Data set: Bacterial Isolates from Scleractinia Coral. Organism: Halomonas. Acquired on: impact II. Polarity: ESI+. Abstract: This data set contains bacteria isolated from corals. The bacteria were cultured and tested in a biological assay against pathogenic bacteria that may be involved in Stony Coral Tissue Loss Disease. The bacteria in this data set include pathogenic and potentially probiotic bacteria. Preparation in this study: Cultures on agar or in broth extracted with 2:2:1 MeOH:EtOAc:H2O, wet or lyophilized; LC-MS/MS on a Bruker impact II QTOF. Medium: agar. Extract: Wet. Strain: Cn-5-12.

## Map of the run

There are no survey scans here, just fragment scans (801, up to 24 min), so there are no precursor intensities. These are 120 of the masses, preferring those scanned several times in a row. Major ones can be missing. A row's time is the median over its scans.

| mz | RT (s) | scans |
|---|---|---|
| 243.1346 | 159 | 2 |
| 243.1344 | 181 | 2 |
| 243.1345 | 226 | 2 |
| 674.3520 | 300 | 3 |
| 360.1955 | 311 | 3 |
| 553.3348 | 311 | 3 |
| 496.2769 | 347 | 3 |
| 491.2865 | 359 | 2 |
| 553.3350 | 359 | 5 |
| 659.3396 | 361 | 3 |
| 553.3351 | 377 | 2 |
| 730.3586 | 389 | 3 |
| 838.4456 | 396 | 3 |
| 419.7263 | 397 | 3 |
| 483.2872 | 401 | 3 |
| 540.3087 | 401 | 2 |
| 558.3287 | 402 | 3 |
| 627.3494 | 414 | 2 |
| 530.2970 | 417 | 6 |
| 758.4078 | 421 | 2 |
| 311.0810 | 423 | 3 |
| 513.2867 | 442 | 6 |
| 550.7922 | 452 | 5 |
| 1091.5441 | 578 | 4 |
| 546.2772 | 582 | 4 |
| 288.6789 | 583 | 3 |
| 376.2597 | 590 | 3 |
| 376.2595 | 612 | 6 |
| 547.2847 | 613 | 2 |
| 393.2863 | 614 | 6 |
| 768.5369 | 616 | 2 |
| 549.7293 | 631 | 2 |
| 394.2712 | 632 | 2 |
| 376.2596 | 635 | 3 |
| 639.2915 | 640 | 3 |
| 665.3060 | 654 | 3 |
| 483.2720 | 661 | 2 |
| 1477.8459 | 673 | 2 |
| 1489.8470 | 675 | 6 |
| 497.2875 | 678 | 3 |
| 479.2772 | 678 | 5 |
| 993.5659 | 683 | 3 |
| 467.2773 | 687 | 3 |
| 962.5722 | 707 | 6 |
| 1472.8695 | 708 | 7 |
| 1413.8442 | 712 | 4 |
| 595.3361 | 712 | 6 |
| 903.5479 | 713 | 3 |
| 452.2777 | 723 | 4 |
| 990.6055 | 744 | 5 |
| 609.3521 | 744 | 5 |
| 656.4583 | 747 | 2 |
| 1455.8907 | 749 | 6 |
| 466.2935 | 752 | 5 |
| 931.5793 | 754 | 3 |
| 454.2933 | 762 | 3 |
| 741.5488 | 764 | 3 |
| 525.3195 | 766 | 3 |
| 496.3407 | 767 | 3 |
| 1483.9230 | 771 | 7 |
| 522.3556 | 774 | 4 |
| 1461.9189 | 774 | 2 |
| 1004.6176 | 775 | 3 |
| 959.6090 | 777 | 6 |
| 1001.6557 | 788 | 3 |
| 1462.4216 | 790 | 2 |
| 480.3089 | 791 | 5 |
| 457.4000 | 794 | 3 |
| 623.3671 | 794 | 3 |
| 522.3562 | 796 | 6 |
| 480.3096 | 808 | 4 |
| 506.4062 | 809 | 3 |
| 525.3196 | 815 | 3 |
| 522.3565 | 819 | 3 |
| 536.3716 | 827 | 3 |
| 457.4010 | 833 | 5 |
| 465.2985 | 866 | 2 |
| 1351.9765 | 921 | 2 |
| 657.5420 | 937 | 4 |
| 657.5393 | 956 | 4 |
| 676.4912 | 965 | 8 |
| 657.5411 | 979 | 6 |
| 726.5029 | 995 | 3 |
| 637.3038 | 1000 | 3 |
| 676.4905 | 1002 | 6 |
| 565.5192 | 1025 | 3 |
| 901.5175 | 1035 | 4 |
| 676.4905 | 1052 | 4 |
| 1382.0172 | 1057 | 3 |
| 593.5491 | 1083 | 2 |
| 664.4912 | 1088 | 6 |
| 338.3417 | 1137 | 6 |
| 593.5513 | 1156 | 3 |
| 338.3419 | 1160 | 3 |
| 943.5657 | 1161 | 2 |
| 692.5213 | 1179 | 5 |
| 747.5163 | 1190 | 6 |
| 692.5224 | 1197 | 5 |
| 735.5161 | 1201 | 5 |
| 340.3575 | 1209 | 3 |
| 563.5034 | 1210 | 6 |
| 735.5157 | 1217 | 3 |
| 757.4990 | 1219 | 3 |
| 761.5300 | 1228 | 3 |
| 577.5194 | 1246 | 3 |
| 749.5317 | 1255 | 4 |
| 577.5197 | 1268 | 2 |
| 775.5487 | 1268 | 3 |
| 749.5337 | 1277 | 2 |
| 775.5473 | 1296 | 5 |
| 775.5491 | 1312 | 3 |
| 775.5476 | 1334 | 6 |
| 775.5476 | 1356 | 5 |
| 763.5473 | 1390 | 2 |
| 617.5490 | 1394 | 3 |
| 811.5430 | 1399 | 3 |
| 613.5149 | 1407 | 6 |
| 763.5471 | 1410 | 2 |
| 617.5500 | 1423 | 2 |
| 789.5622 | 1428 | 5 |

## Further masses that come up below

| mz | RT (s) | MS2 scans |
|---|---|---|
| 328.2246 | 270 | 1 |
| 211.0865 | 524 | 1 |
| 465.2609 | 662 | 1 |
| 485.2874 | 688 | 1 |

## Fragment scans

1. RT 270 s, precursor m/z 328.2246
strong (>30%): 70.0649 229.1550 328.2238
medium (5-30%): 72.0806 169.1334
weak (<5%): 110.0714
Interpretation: [M+H]+ of C16H29N3O4; a weak lead is Diprotin B, CC(C)CC(NC(=O)C1CCCN1C(=O)C(N)C(C)C)C(=O)O or something close to it. Confidence 0.52. Class: Carboxylic acids and derivatives.
Candidates for C16H29N3O4 [M+H]+, with the chance of each:
  Diprotin B, CC(C)CC(NC(=O)C1CCCN1C(=O)C(N)C(C)C)C(=O)O (0.30)
  CCC(C)C(NC(=O)C1CCCN1C(=O)C(N)C(C)C)C(=O)O (0.11)
  none of these (0.59)
Assigned peaks:
  70.0649 C4H8N+
  72.0806 C4H10N+
  110.0714 C5H8N3+
  169.1334 C9H17N2O+ (C7H13NO3 lost)
  229.1550 C11H21N2O3+ (C5H9NO lost)
  328.2238 C16H30N3O4+ precursor

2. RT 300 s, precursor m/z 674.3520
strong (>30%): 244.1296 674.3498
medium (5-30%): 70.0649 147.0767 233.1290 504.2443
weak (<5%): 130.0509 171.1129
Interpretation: [M+H]+ of C32H47N7O9; a weak lead is CC(N)C(=O)NC(C(=O)N1CCCC1C(=O)NC(Cc1ccc(O)cc1)C(=O)N1CCCC1C(=O)NC(CCC(N)=O)C(=O)O)C(C)C or something close to it. Confidence 0.50.
Assigned peaks:
  70.0649 C4H8N+
  147.0767 C5H11N2O3+
  171.1129 C8H15N2O2+
  233.1290 C13H17N2O2+
  244.1296 C10H18N3O4+
  504.2443 C24H34N5O7+ (C8H14N2O2 lost)
  674.3498 C32H48N7O9+ precursor

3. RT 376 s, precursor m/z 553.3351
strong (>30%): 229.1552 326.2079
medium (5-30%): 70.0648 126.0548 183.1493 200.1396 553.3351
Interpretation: [M+H]+ of C26H44N6O7; a weak lead is CCC(C)C(NC(=O)C(N)CC(N)=O)C(=O)N1CCCC1C(=O)N1CCCC1C(=O)NC(CC(C)C)C(=O)O or something close to it. Confidence 0.52. Class: Polypeptides. A better scan would help confirm this.
Assigned peaks:
  70.0648 C4H8N+
  126.0548 C6H8NO2+
  183.1493 C10H19N2O+
  200.1396 C9H18N3O2+
  229.1552 C11H21N2O3+
  326.2079 C16H28N3O4+
  553.3351 C26H45N6O7+ precursor

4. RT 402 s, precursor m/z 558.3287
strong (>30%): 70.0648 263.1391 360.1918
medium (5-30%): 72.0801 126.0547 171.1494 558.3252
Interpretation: Likely CC(C)C(N)C(=O)NC(C(=O)N1CCCC1C(=O)N1CCCC1C(=O)NC(Cc1ccccc1)C(=O)O)C(C)C or a close isomer (C29H43N5O6, [M+H]+). Confidence 0.78. Class: Polypeptides.
Assigned peaks:
  70.0648 C4H8N+
  72.0801 C4H10N+
  126.0547 C6H8NO2+
  171.1494 C9H19N2O+
  263.1391 C14H19N2O3+
  360.1918 C19H26N3O4+ (C10H18N2O2 lost)
  558.3252 C29H44N5O6+ precursor

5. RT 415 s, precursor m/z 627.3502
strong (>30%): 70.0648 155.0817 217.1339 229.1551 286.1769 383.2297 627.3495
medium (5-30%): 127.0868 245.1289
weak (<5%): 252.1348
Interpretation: Likely Isoleucine, L-prolyl-phenylalanyl-prolylglycyl-prolyl-, CCC(C)C(NC(=O)C1CCCN1C(=O)CNC(=O)C1CCCN1C(=O)C(Cc1ccccc1)NC(=O)C1CCCN1)C(=O)O or a close isomer (C32H46N6O7, [M+H]+). Confidence 0.74. Class: Polypeptides.
Assigned peaks:
  70.0648 C4H8N+
  127.0868 C6H11N2O+
  155.0817 C7H11N2O2+
  217.1339 C13H17N2O+
  229.1551 C11H21N2O3+
  245.1289 C14H17N2O2+
  286.1769 C13H24N3O4+
  383.2297 C18H31N4O5+
  627.3495 C32H47N6O7+ precursor

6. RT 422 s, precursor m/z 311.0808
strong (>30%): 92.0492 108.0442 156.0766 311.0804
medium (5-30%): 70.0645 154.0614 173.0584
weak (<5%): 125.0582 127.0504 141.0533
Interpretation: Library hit: Sulfadimethoxine; C12H14N4O4S; [M+H]+; COc1cc(NS(=O)(=O)c2ccc(N)cc2)nc(OC)n1. Class: Benzene and substituted derivatives.
Assigned peaks:
  92.0492 C6H6N+ (*c1ccc(N)cc1)
  108.0442 C6H6NO+
  127.0504 C5H7N2O2+ (C7H8N2O2S lost)
  154.0614 C6H8N3O2+ (*Nc1cc(OC)nc(OC)n1)
  156.0766 C6H10N3O2+ (*Nc1cc(OC)nc(OC)n1)
  173.0584 C9H7N3O+•
  311.0804 C12H15N4O4S+ precursor

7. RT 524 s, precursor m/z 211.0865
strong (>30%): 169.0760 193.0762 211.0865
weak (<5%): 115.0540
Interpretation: Likely 1-acetyl beta carboline, CC(=O)c1nccc2c1[nH]c1ccccc12 (C13H10N2O, [M+H]+). Confidence 0.74.
Candidates for C13H10N2O [M+H]+, with the chance of each:
  1-acetyl beta carboline, CC(=O)c1nccc2c1[nH]c1ccccc12 (0.74)
  1-(3H-benzo[e]benzimidazol-2-yl)ethanone, CC(=O)c1nc2c(ccc3ccccc32)[nH]1 (0.05)
  none of these (0.21)
Assigned peaks:
  115.0540 C9H7+ (C4H4N2O lost)
  169.0760 C11H9N2+ (C2H2O lost)
  193.0762 C13H9N2+ (H2O lost)
  211.0865 C13H11N2O+ precursor

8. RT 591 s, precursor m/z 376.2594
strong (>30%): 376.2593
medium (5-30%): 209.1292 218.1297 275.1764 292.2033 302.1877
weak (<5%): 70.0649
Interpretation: Tentatively CC(C)(C)C(=O)Nc1cc(NC(=O)C(C)(C)C)cc(NC(=O)C(C)(C)C)c1 (C21H33N3O3, [M+H]+). Confidence 0.68. Class: Benzene and substituted derivatives.
Candidates for C21H33N3O3 [M+H]+, with the chance of each:
  CC(C)(C)C(=O)Nc1cc(NC(=O)C(C)(C)C)cc(NC(=O)C(C)(C)C)c1 (0.68)
  none of these (0.32)
Assigned peaks:
  70.0649 C4H8N+
  209.1292 C11H17N2O2+ (C10H17NO lost)
  218.1297 C12H16N3O+ (C9H18O2 lost)
  275.1764 C16H23N2O2+ (C5H11NO lost)
  292.2033 C18H28O3+•
  302.1877 C19H26O3+•
  376.2593 C21H34N3O3+ precursor

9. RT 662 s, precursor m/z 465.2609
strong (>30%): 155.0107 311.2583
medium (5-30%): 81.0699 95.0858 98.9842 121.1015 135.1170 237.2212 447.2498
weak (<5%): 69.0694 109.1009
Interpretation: Tentatively the lipid LPG 16:1 (C22H43O9P, [M+H-H2O]+). Confidence 0.60.
Assigned peaks:
  81.0699 C6H9+
  95.0858 C7H11+
  98.9842 H4O4P+
  109.1009 C8H13+
  121.1015 C9H13+
  135.1170 C10H15+
  155.0107 C3H8O5P+
  237.2212 C16H29O+
  311.2583 C19H35O3+ (C3H7O5P lost)
  447.2498 C22H40O7P+ (H2O lost)

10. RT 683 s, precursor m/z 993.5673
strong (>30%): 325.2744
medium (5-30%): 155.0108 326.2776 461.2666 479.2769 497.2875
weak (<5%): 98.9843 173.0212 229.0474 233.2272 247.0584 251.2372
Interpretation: Tentatively the lipid LPG 17:1 (C23H45O9P, [2M+H]+). Another ion of the same compound would help confirm this. Confidence 0.69.
Assigned peaks:
  155.0108 C3H8O5P+
  325.2744 C20H37O3+
  461.2666 C23H42O7P+
  479.2769 C23H44O8P+
  497.2875 C23H46O9P+

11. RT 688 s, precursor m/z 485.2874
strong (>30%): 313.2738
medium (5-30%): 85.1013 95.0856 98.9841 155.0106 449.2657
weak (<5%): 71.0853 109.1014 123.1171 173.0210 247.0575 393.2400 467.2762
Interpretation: Tentatively the lipid LPG 16:0 (C22H45O9P, [M+H]+). Confidence 0.70.
Assigned peaks:
  85.1013 C6H13+
  95.0856 C7H11+
  98.9841 H4O4P+
  155.0106 C3H8O5P+
  173.0210 C3H10O6P+
  313.2738 C19H37O3+ (C3H9O6P lost)
  449.2657 C22H42O7P+ (2 H2O lost)

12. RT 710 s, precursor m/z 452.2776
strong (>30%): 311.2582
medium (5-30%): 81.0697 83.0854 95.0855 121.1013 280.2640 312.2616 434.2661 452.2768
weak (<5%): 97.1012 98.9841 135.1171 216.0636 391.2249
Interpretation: LPE 16:1, C21H42NO7P, [M+H]+; lysophosphatidylethanolamine by its class-specific fragments.
Assigned peaks:
  81.0697 C6H9+
  83.0854 C6H11+
  95.0855 C7H11+
  97.1012 C7H13+
  121.1013 C9H13+
  135.1171 C10H15+
  280.2640 C18H34NO+ (C3H9O6P lost)
  311.2582 C19H35O3+ (C2H8NO4P lost)
  391.2249 C19H36O6P+ (C2H7NO lost)
  434.2661 C21H41NO6P+ (H2O lost)
  452.2768 C21H43NO7P+ precursor

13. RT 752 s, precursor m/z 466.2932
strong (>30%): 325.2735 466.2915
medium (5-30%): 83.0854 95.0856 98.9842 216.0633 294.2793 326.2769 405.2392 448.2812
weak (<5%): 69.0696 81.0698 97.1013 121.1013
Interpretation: lysophosphatidylethanolamine; LPE 17:1; C22H44NO7P; [M+H]+. The chain is known only by its carbons and double bonds.
Assigned peaks:
  81.0698 C6H9+
  83.0854 C6H11+
  95.0856 C7H11+
  97.1013 C7H13+
  98.9842 H4O4P+
  216.0633 C5H15NO6P+
  294.2793 C19H36NO+ (C3H9O6P lost)
  325.2735 C20H37O3+ (C2H8NO4P lost)
  405.2392 C20H38O6P+ (C2H7NO lost)
  448.2812 C22H43NO6P+ (H2O lost)
  466.2915 C22H45NO7P+ precursor

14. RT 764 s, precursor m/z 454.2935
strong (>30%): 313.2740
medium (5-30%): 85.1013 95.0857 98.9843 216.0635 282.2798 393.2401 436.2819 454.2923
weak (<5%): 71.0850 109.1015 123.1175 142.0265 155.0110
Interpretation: [M+H]+ of LPE 16:0, C21H44NO7P (rule-based lipid annotation).
Assigned peaks:
  71.0850 C5H11+
  85.1013 C6H13+
  95.0857 C7H11+
  98.9843 H4O4P+
  216.0635 C5H15NO6P+
  282.2798 C18H36NO+ (C3H9O6P lost)
  313.2740 C19H37O3+ (C2H8NO4P lost)
  393.2401 C19H38O6P+ (C2H7NO lost)
  436.2819 C21H43NO6P+ (H2O lost)
  454.2923 C21H45NO7P+ precursor

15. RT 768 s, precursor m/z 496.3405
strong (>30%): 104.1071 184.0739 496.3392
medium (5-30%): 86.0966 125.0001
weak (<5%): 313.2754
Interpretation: Level 3: LPC 16:0 | C24H50NO7P | [M+H]+. The spectrum gives chain length, not branching or attachment site.
Assigned peaks:
  86.0966 C5H12N+
  104.1071 C5H14NO+
  125.0001 C2H6O4P+
  184.0739 C5H15NO4P+
  496.3392 C24H51NO7P+ precursor

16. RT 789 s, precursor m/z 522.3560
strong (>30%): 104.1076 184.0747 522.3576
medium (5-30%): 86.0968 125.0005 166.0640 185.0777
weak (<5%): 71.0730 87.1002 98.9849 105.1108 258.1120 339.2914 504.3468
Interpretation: Lipid: LPC 18:1 (C26H52NO7P, [M+H]+).
Assigned peaks:
  86.0968 C5H12N+
  104.1076 C5H14NO+
  125.0005 C2H6O4P+
  522.3576 C26H53NO7P+ precursor

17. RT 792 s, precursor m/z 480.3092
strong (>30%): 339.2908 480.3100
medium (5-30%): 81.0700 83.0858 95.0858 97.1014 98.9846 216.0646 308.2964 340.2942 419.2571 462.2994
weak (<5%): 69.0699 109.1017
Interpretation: Fragments are those of a lysophosphatidylethanolamine. Mass fits LPE 18:1, C23H46NO7P, as [M+H]+.
Assigned peaks:
  81.0700 C6H9+
  83.0858 C6H11+
  95.0858 C7H11+
  97.1014 C7H13+
  98.9846 H4O4P+
  109.1017 C8H13+
  339.2908 C21H39O3+ (C2H8NO4P lost)
  419.2571 C21H40O6P+ (C2H7NO lost)
  462.2994 C23H45NO6P+ (H2O lost)
  480.3100 C23H47NO7P+ precursor

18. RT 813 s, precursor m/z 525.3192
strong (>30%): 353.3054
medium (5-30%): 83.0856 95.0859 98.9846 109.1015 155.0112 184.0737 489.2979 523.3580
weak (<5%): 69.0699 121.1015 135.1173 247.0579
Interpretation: Tentatively the lipid LPG 19:1 (C25H49O9P, [M+H]+). Confidence 0.61.
Assigned peaks:
  83.0856 C6H11+
  95.0859 C7H11+
  98.9846 H4O4P+
  109.1015 C8H13+
  155.0112 C3H8O5P+
  247.0579 C6H16O8P+
  353.3054 C22H41O3+ (C3H9O6P lost)
  489.2979 C25H46O7P+ (2 H2O lost)

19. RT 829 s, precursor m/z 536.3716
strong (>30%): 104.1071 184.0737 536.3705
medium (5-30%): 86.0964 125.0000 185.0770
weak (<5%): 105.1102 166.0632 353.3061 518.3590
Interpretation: Fragments are those of a lysophosphatidylcholine. Mass fits LPC 19:1, C27H54NO7P, as [M+H]+. Double-bond position and branching are not determined.
Assigned peaks:
  86.0964 C5H12N+
  104.1071 C5H14NO+
  125.0000 C2H6O4P+
  184.0737 C5H15NO4P+
  536.3705 C27H55NO7P+ precursor

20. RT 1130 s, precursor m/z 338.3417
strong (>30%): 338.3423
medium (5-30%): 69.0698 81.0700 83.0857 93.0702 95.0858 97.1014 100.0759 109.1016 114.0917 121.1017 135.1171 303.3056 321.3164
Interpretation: [M+H]+ of C22H43NO. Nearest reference: FA 22:1 amide; the fit is partial. Compound class: fatty acid amide.
Assigned peaks:
  81.0700 C6H9+
  83.0857 C6H11+
  93.0702 C7H9+
  95.0858 C7H11+
  97.1014 C7H13+
  100.0759 C5H10NO+
  109.1016 C8H13+
  114.0917 C6H12NO+
  121.1017 C9H13+
  135.1171 C10H15+
  303.3056 C22H39+ (H2O + NH3 lost)
  321.3164 C22H41O+ (NH3 lost)
  338.3423 C22H44NO+ precursor

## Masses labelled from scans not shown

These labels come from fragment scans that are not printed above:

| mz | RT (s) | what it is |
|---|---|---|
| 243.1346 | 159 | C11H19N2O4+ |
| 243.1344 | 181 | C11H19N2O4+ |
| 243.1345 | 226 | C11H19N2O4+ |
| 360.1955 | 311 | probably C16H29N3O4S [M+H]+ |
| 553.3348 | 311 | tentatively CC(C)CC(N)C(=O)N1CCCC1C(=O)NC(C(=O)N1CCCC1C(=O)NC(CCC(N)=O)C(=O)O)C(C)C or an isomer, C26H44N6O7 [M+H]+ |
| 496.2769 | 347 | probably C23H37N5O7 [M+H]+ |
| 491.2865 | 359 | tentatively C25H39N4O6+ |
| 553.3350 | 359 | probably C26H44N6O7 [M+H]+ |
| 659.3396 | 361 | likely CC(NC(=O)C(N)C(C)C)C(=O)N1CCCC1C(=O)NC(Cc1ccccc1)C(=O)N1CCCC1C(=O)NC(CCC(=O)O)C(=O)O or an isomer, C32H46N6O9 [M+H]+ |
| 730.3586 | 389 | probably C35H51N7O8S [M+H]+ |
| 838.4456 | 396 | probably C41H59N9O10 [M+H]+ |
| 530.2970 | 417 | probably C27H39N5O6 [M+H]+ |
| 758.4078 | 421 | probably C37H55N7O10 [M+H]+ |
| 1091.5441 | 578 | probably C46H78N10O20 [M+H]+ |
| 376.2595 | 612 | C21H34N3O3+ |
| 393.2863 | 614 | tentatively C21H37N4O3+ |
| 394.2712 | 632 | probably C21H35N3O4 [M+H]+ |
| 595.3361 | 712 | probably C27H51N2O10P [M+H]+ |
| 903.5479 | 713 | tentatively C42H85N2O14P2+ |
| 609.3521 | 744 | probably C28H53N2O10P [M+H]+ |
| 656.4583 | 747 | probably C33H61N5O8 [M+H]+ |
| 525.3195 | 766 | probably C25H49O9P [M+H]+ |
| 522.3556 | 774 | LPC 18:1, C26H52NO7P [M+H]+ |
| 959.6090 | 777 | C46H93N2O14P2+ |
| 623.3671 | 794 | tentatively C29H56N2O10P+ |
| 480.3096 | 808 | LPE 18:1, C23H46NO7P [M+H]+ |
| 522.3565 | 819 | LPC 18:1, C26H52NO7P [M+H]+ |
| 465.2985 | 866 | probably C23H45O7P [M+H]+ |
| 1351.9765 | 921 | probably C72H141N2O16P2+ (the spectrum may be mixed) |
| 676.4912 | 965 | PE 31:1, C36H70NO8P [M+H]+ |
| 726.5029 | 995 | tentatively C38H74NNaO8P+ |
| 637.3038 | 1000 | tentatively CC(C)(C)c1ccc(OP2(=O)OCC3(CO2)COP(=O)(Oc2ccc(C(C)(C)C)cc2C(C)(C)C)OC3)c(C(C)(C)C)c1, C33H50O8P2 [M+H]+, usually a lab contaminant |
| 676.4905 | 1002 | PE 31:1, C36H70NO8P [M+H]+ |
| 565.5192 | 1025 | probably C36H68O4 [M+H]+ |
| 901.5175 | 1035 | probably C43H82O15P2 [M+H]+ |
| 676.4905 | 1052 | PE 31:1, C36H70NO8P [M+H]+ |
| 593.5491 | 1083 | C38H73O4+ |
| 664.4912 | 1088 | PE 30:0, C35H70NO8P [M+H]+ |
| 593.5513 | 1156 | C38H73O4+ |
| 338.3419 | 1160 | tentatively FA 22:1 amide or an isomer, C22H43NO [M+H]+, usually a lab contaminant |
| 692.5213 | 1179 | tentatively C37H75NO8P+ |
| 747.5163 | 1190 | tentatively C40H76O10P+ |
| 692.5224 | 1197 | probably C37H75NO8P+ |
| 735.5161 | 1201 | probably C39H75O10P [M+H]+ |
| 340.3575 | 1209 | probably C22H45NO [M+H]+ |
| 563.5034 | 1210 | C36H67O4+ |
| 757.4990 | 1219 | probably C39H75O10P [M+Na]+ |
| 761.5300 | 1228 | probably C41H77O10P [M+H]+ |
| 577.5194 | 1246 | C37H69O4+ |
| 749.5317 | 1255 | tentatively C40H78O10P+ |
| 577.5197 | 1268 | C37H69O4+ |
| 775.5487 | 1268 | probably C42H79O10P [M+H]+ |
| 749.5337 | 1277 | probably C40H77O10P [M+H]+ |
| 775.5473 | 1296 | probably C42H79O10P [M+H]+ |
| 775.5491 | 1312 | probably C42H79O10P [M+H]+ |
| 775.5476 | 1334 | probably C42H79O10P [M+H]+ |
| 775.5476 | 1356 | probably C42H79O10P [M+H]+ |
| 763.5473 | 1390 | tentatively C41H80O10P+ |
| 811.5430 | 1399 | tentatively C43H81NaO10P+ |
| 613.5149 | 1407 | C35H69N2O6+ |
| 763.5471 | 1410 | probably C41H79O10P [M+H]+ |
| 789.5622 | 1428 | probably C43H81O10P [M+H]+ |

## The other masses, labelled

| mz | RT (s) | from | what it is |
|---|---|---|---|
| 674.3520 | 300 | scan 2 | tentatively CC(N)C(=O)NC(C(=O)N1CCCC1C(=O)NC(Cc1ccc(O)cc1)C(=O)N1CCCC1C(=O)NC(CCC(N)=O)C(=O)O)C(C)C or an isomer, C32H47N7O9 [M+H]+ |
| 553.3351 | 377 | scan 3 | tentatively CCC(C)C(NC(=O)C(N)CC(N)=O)C(=O)N1CCCC1C(=O)N1CCCC1C(=O)NC(CC(C)C)C(=O)O or an isomer, C26H44N6O7 [M+H]+ |
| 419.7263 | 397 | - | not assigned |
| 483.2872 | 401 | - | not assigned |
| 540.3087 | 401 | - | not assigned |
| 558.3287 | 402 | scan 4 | likely CC(C)C(N)C(=O)NC(C(=O)N1CCCC1C(=O)N1CCCC1C(=O)NC(Cc1ccccc1)C(=O)O)C(C)C or an isomer, C29H43N5O6 [M+H]+ |
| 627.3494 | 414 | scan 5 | likely Isoleucine, L-prolyl-phenylalanyl-prolylglycyl-prolyl- or an isomer, C32H46N6O7 [M+H]+ |
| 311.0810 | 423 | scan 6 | putatively Sulfadimethoxine, C12H14N4O4S [M+H]+, often an added standard |
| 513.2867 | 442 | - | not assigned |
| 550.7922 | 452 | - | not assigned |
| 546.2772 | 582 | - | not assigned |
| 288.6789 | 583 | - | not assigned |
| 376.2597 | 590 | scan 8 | tentatively CC(C)(C)C(=O)Nc1cc(NC(=O)C(C)(C)C)cc(NC(=O)C(C)(C)C)c1, C21H33N3O3 [M+H]+, usually a lab contaminant |
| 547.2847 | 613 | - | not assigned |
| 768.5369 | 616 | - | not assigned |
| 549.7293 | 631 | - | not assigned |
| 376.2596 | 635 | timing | probably [M+H-H2O]+ of the molecule that gives 394.2712 (C21H35N3O4) |
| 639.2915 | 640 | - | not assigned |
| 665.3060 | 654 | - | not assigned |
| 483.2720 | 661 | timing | probably [M+H]+ of the molecule that gives 465.2609 (tentatively LPG 16:1) |
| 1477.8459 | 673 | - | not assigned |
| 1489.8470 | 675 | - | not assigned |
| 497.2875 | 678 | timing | probably [M+H]+ of the molecule that gives 993.5659 (tentatively LPG 17:1) |
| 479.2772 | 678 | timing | probably [M+H-H2O]+ of the molecule that gives 993.5659 (tentatively LPG 17:1) |
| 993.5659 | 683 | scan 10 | tentatively LPG 17:1, C23H45O9P [2M+H]+ |
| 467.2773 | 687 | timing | probably [M+H-H2O]+ of the molecule that gives 485.2874 (tentatively LPG 16:0) |
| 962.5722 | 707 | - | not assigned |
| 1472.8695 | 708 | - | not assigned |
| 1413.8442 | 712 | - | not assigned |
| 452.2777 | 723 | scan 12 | LPE 16:1, C21H42NO7P [M+H]+ |
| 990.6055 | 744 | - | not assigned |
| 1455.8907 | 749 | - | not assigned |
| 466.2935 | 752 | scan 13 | LPE 17:1, C22H44NO7P [M+H]+ |
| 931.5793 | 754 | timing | probably [2M+H]+ of the molecule that gives 466.2935 (LPE 17:1) |
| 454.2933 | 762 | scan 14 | LPE 16:0, C21H44NO7P [M+H]+ |
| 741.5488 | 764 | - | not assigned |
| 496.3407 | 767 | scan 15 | LPC 16:0, C24H50NO7P [M+H]+ |
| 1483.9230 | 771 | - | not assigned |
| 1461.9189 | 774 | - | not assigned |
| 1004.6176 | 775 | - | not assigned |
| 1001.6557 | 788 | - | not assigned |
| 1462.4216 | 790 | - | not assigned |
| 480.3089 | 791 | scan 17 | LPE 18:1, C23H46NO7P [M+H]+ |
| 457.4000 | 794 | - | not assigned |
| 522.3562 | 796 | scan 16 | LPC 18:1, C26H52NO7P [M+H]+ |
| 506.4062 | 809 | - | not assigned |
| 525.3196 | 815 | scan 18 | tentatively LPG 19:1, C25H49O9P [M+H]+ |
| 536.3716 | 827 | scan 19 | LPC 19:1, C27H54NO7P [M+H]+ |
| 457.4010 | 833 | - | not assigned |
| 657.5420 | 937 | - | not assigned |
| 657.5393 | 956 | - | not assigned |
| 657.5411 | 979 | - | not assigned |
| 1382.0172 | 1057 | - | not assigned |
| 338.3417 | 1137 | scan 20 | tentatively FA 22:1 amide or an isomer, C22H43NO [M+H]+, usually a lab contaminant |
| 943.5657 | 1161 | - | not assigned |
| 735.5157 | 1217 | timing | probably [M+H]+ of the molecule that gives 757.4990 (C39H75O10P) |
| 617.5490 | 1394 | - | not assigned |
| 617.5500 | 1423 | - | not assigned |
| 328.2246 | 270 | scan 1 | tentatively Diprotin B or an isomer, C16H29N3O4 [M+H]+ |
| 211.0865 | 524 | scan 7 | likely 1-acetyl beta carboline, C13H10N2O [M+H]+ |
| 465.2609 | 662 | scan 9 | tentatively LPG 16:1, C22H43O9P [M+H-H2O]+ |
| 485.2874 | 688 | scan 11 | tentatively LPG 16:0, C22H45O9P [M+H]+ |

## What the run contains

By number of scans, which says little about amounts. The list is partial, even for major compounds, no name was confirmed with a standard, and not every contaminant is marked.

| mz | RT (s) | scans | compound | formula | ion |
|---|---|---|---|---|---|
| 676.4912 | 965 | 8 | PE 31:1 | C36H70NO8P | [M+H]+ |
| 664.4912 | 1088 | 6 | PE 30:0 | C35H70NO8P | [M+H]+ |
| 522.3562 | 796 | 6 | LPC 18:1 | C26H52NO7P | [M+H]+ |
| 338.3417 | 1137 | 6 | tentatively FA 22:1 amide or an isomer, usually a lab contaminant | C22H43NO | [M+H]+ |
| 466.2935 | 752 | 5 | LPE 17:1 | C22H44NO7P | [M+H]+ |
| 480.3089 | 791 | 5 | LPE 18:1 | C23H46NO7P | [M+H]+ |
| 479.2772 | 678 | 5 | tentatively LPG 17:1 | C23H45O9P | probably [M+H-H2O]+ |
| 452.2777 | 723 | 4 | LPE 16:1 | C21H42NO7P | [M+H]+ |
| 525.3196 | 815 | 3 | tentatively LPG 19:1 | C25H49O9P | [M+H]+ |
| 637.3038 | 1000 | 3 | tentatively CC(C)(C)c1ccc(OP2(=O)OCC3(CO2)COP(=O)(Oc2ccc(C(C)(C)C)cc2C(C)(C)C)OC3)c(C(C)(C)C)c1, usually a lab contaminant | C33H50O8P2 | [M+H]+ |
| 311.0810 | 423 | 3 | putatively Sulfadimethoxine, often an added standard | C12H14N4O4S | [M+H]+ |
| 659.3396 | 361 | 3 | likely CC(NC(=O)C(N)C(C)C)C(=O)N1CCCC1C(=O)NC(Cc1ccccc1)C(=O)N1CCCC1C(=O)NC(CCC(=O)O)C(=O)O or an isomer | C32H46N6O9 | [M+H]+ |
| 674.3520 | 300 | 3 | tentatively CC(N)C(=O)NC(C(=O)N1CCCC1C(=O)NC(Cc1ccc(O)cc1)C(=O)N1CCCC1C(=O)NC(CCC(N)=O)C(=O)O)C(C)C or an isomer | C32H47N7O9 | [M+H]+ |
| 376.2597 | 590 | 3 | tentatively CC(C)(C)C(=O)Nc1cc(NC(=O)C(C)(C)C)cc(NC(=O)C(C)(C)C)c1, usually a lab contaminant | C21H33N3O3 | [M+H]+ |
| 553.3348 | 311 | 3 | tentatively CC(C)CC(N)C(=O)N1CCCC1C(=O)NC(C(=O)N1CCCC1C(=O)NC(CCC(N)=O)C(=O)O)C(C)C or an isomer | C26H44N6O7 | [M+H]+ |
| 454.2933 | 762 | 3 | LPE 16:0 | C21H44NO7P | [M+H]+ |
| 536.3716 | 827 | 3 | LPC 19:1 | C27H54NO7P | [M+H]+ |
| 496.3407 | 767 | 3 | LPC 16:0 | C24H50NO7P | [M+H]+ |
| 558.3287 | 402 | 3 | likely CC(C)C(N)C(=O)NC(C(=O)N1CCCC1C(=O)N1CCCC1C(=O)NC(Cc1ccccc1)C(=O)O)C(C)C or an isomer | C29H43N5O6 | [M+H]+ |
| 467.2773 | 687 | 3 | tentatively LPG 16:0 | C22H45O9P | probably [M+H-H2O]+ |
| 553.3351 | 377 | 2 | tentatively CCC(C)C(NC(=O)C(N)CC(N)=O)C(=O)N1CCCC1C(=O)N1CCCC1C(=O)NC(CC(C)C)C(=O)O or an isomer | C26H44N6O7 | [M+H]+ |
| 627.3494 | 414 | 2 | likely Isoleucine, L-prolyl-phenylalanyl-prolylglycyl-prolyl- or an isomer | C32H46N6O7 | [M+H]+ |
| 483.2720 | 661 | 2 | tentatively LPG 16:1 | C22H43O9P | probably [M+H]+ |
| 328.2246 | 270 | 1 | tentatively Diprotin B or an isomer | C16H29N3O4 | [M+H]+ |
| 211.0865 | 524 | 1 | likely 1-acetyl beta carboline | C13H10N2O | [M+H]+ |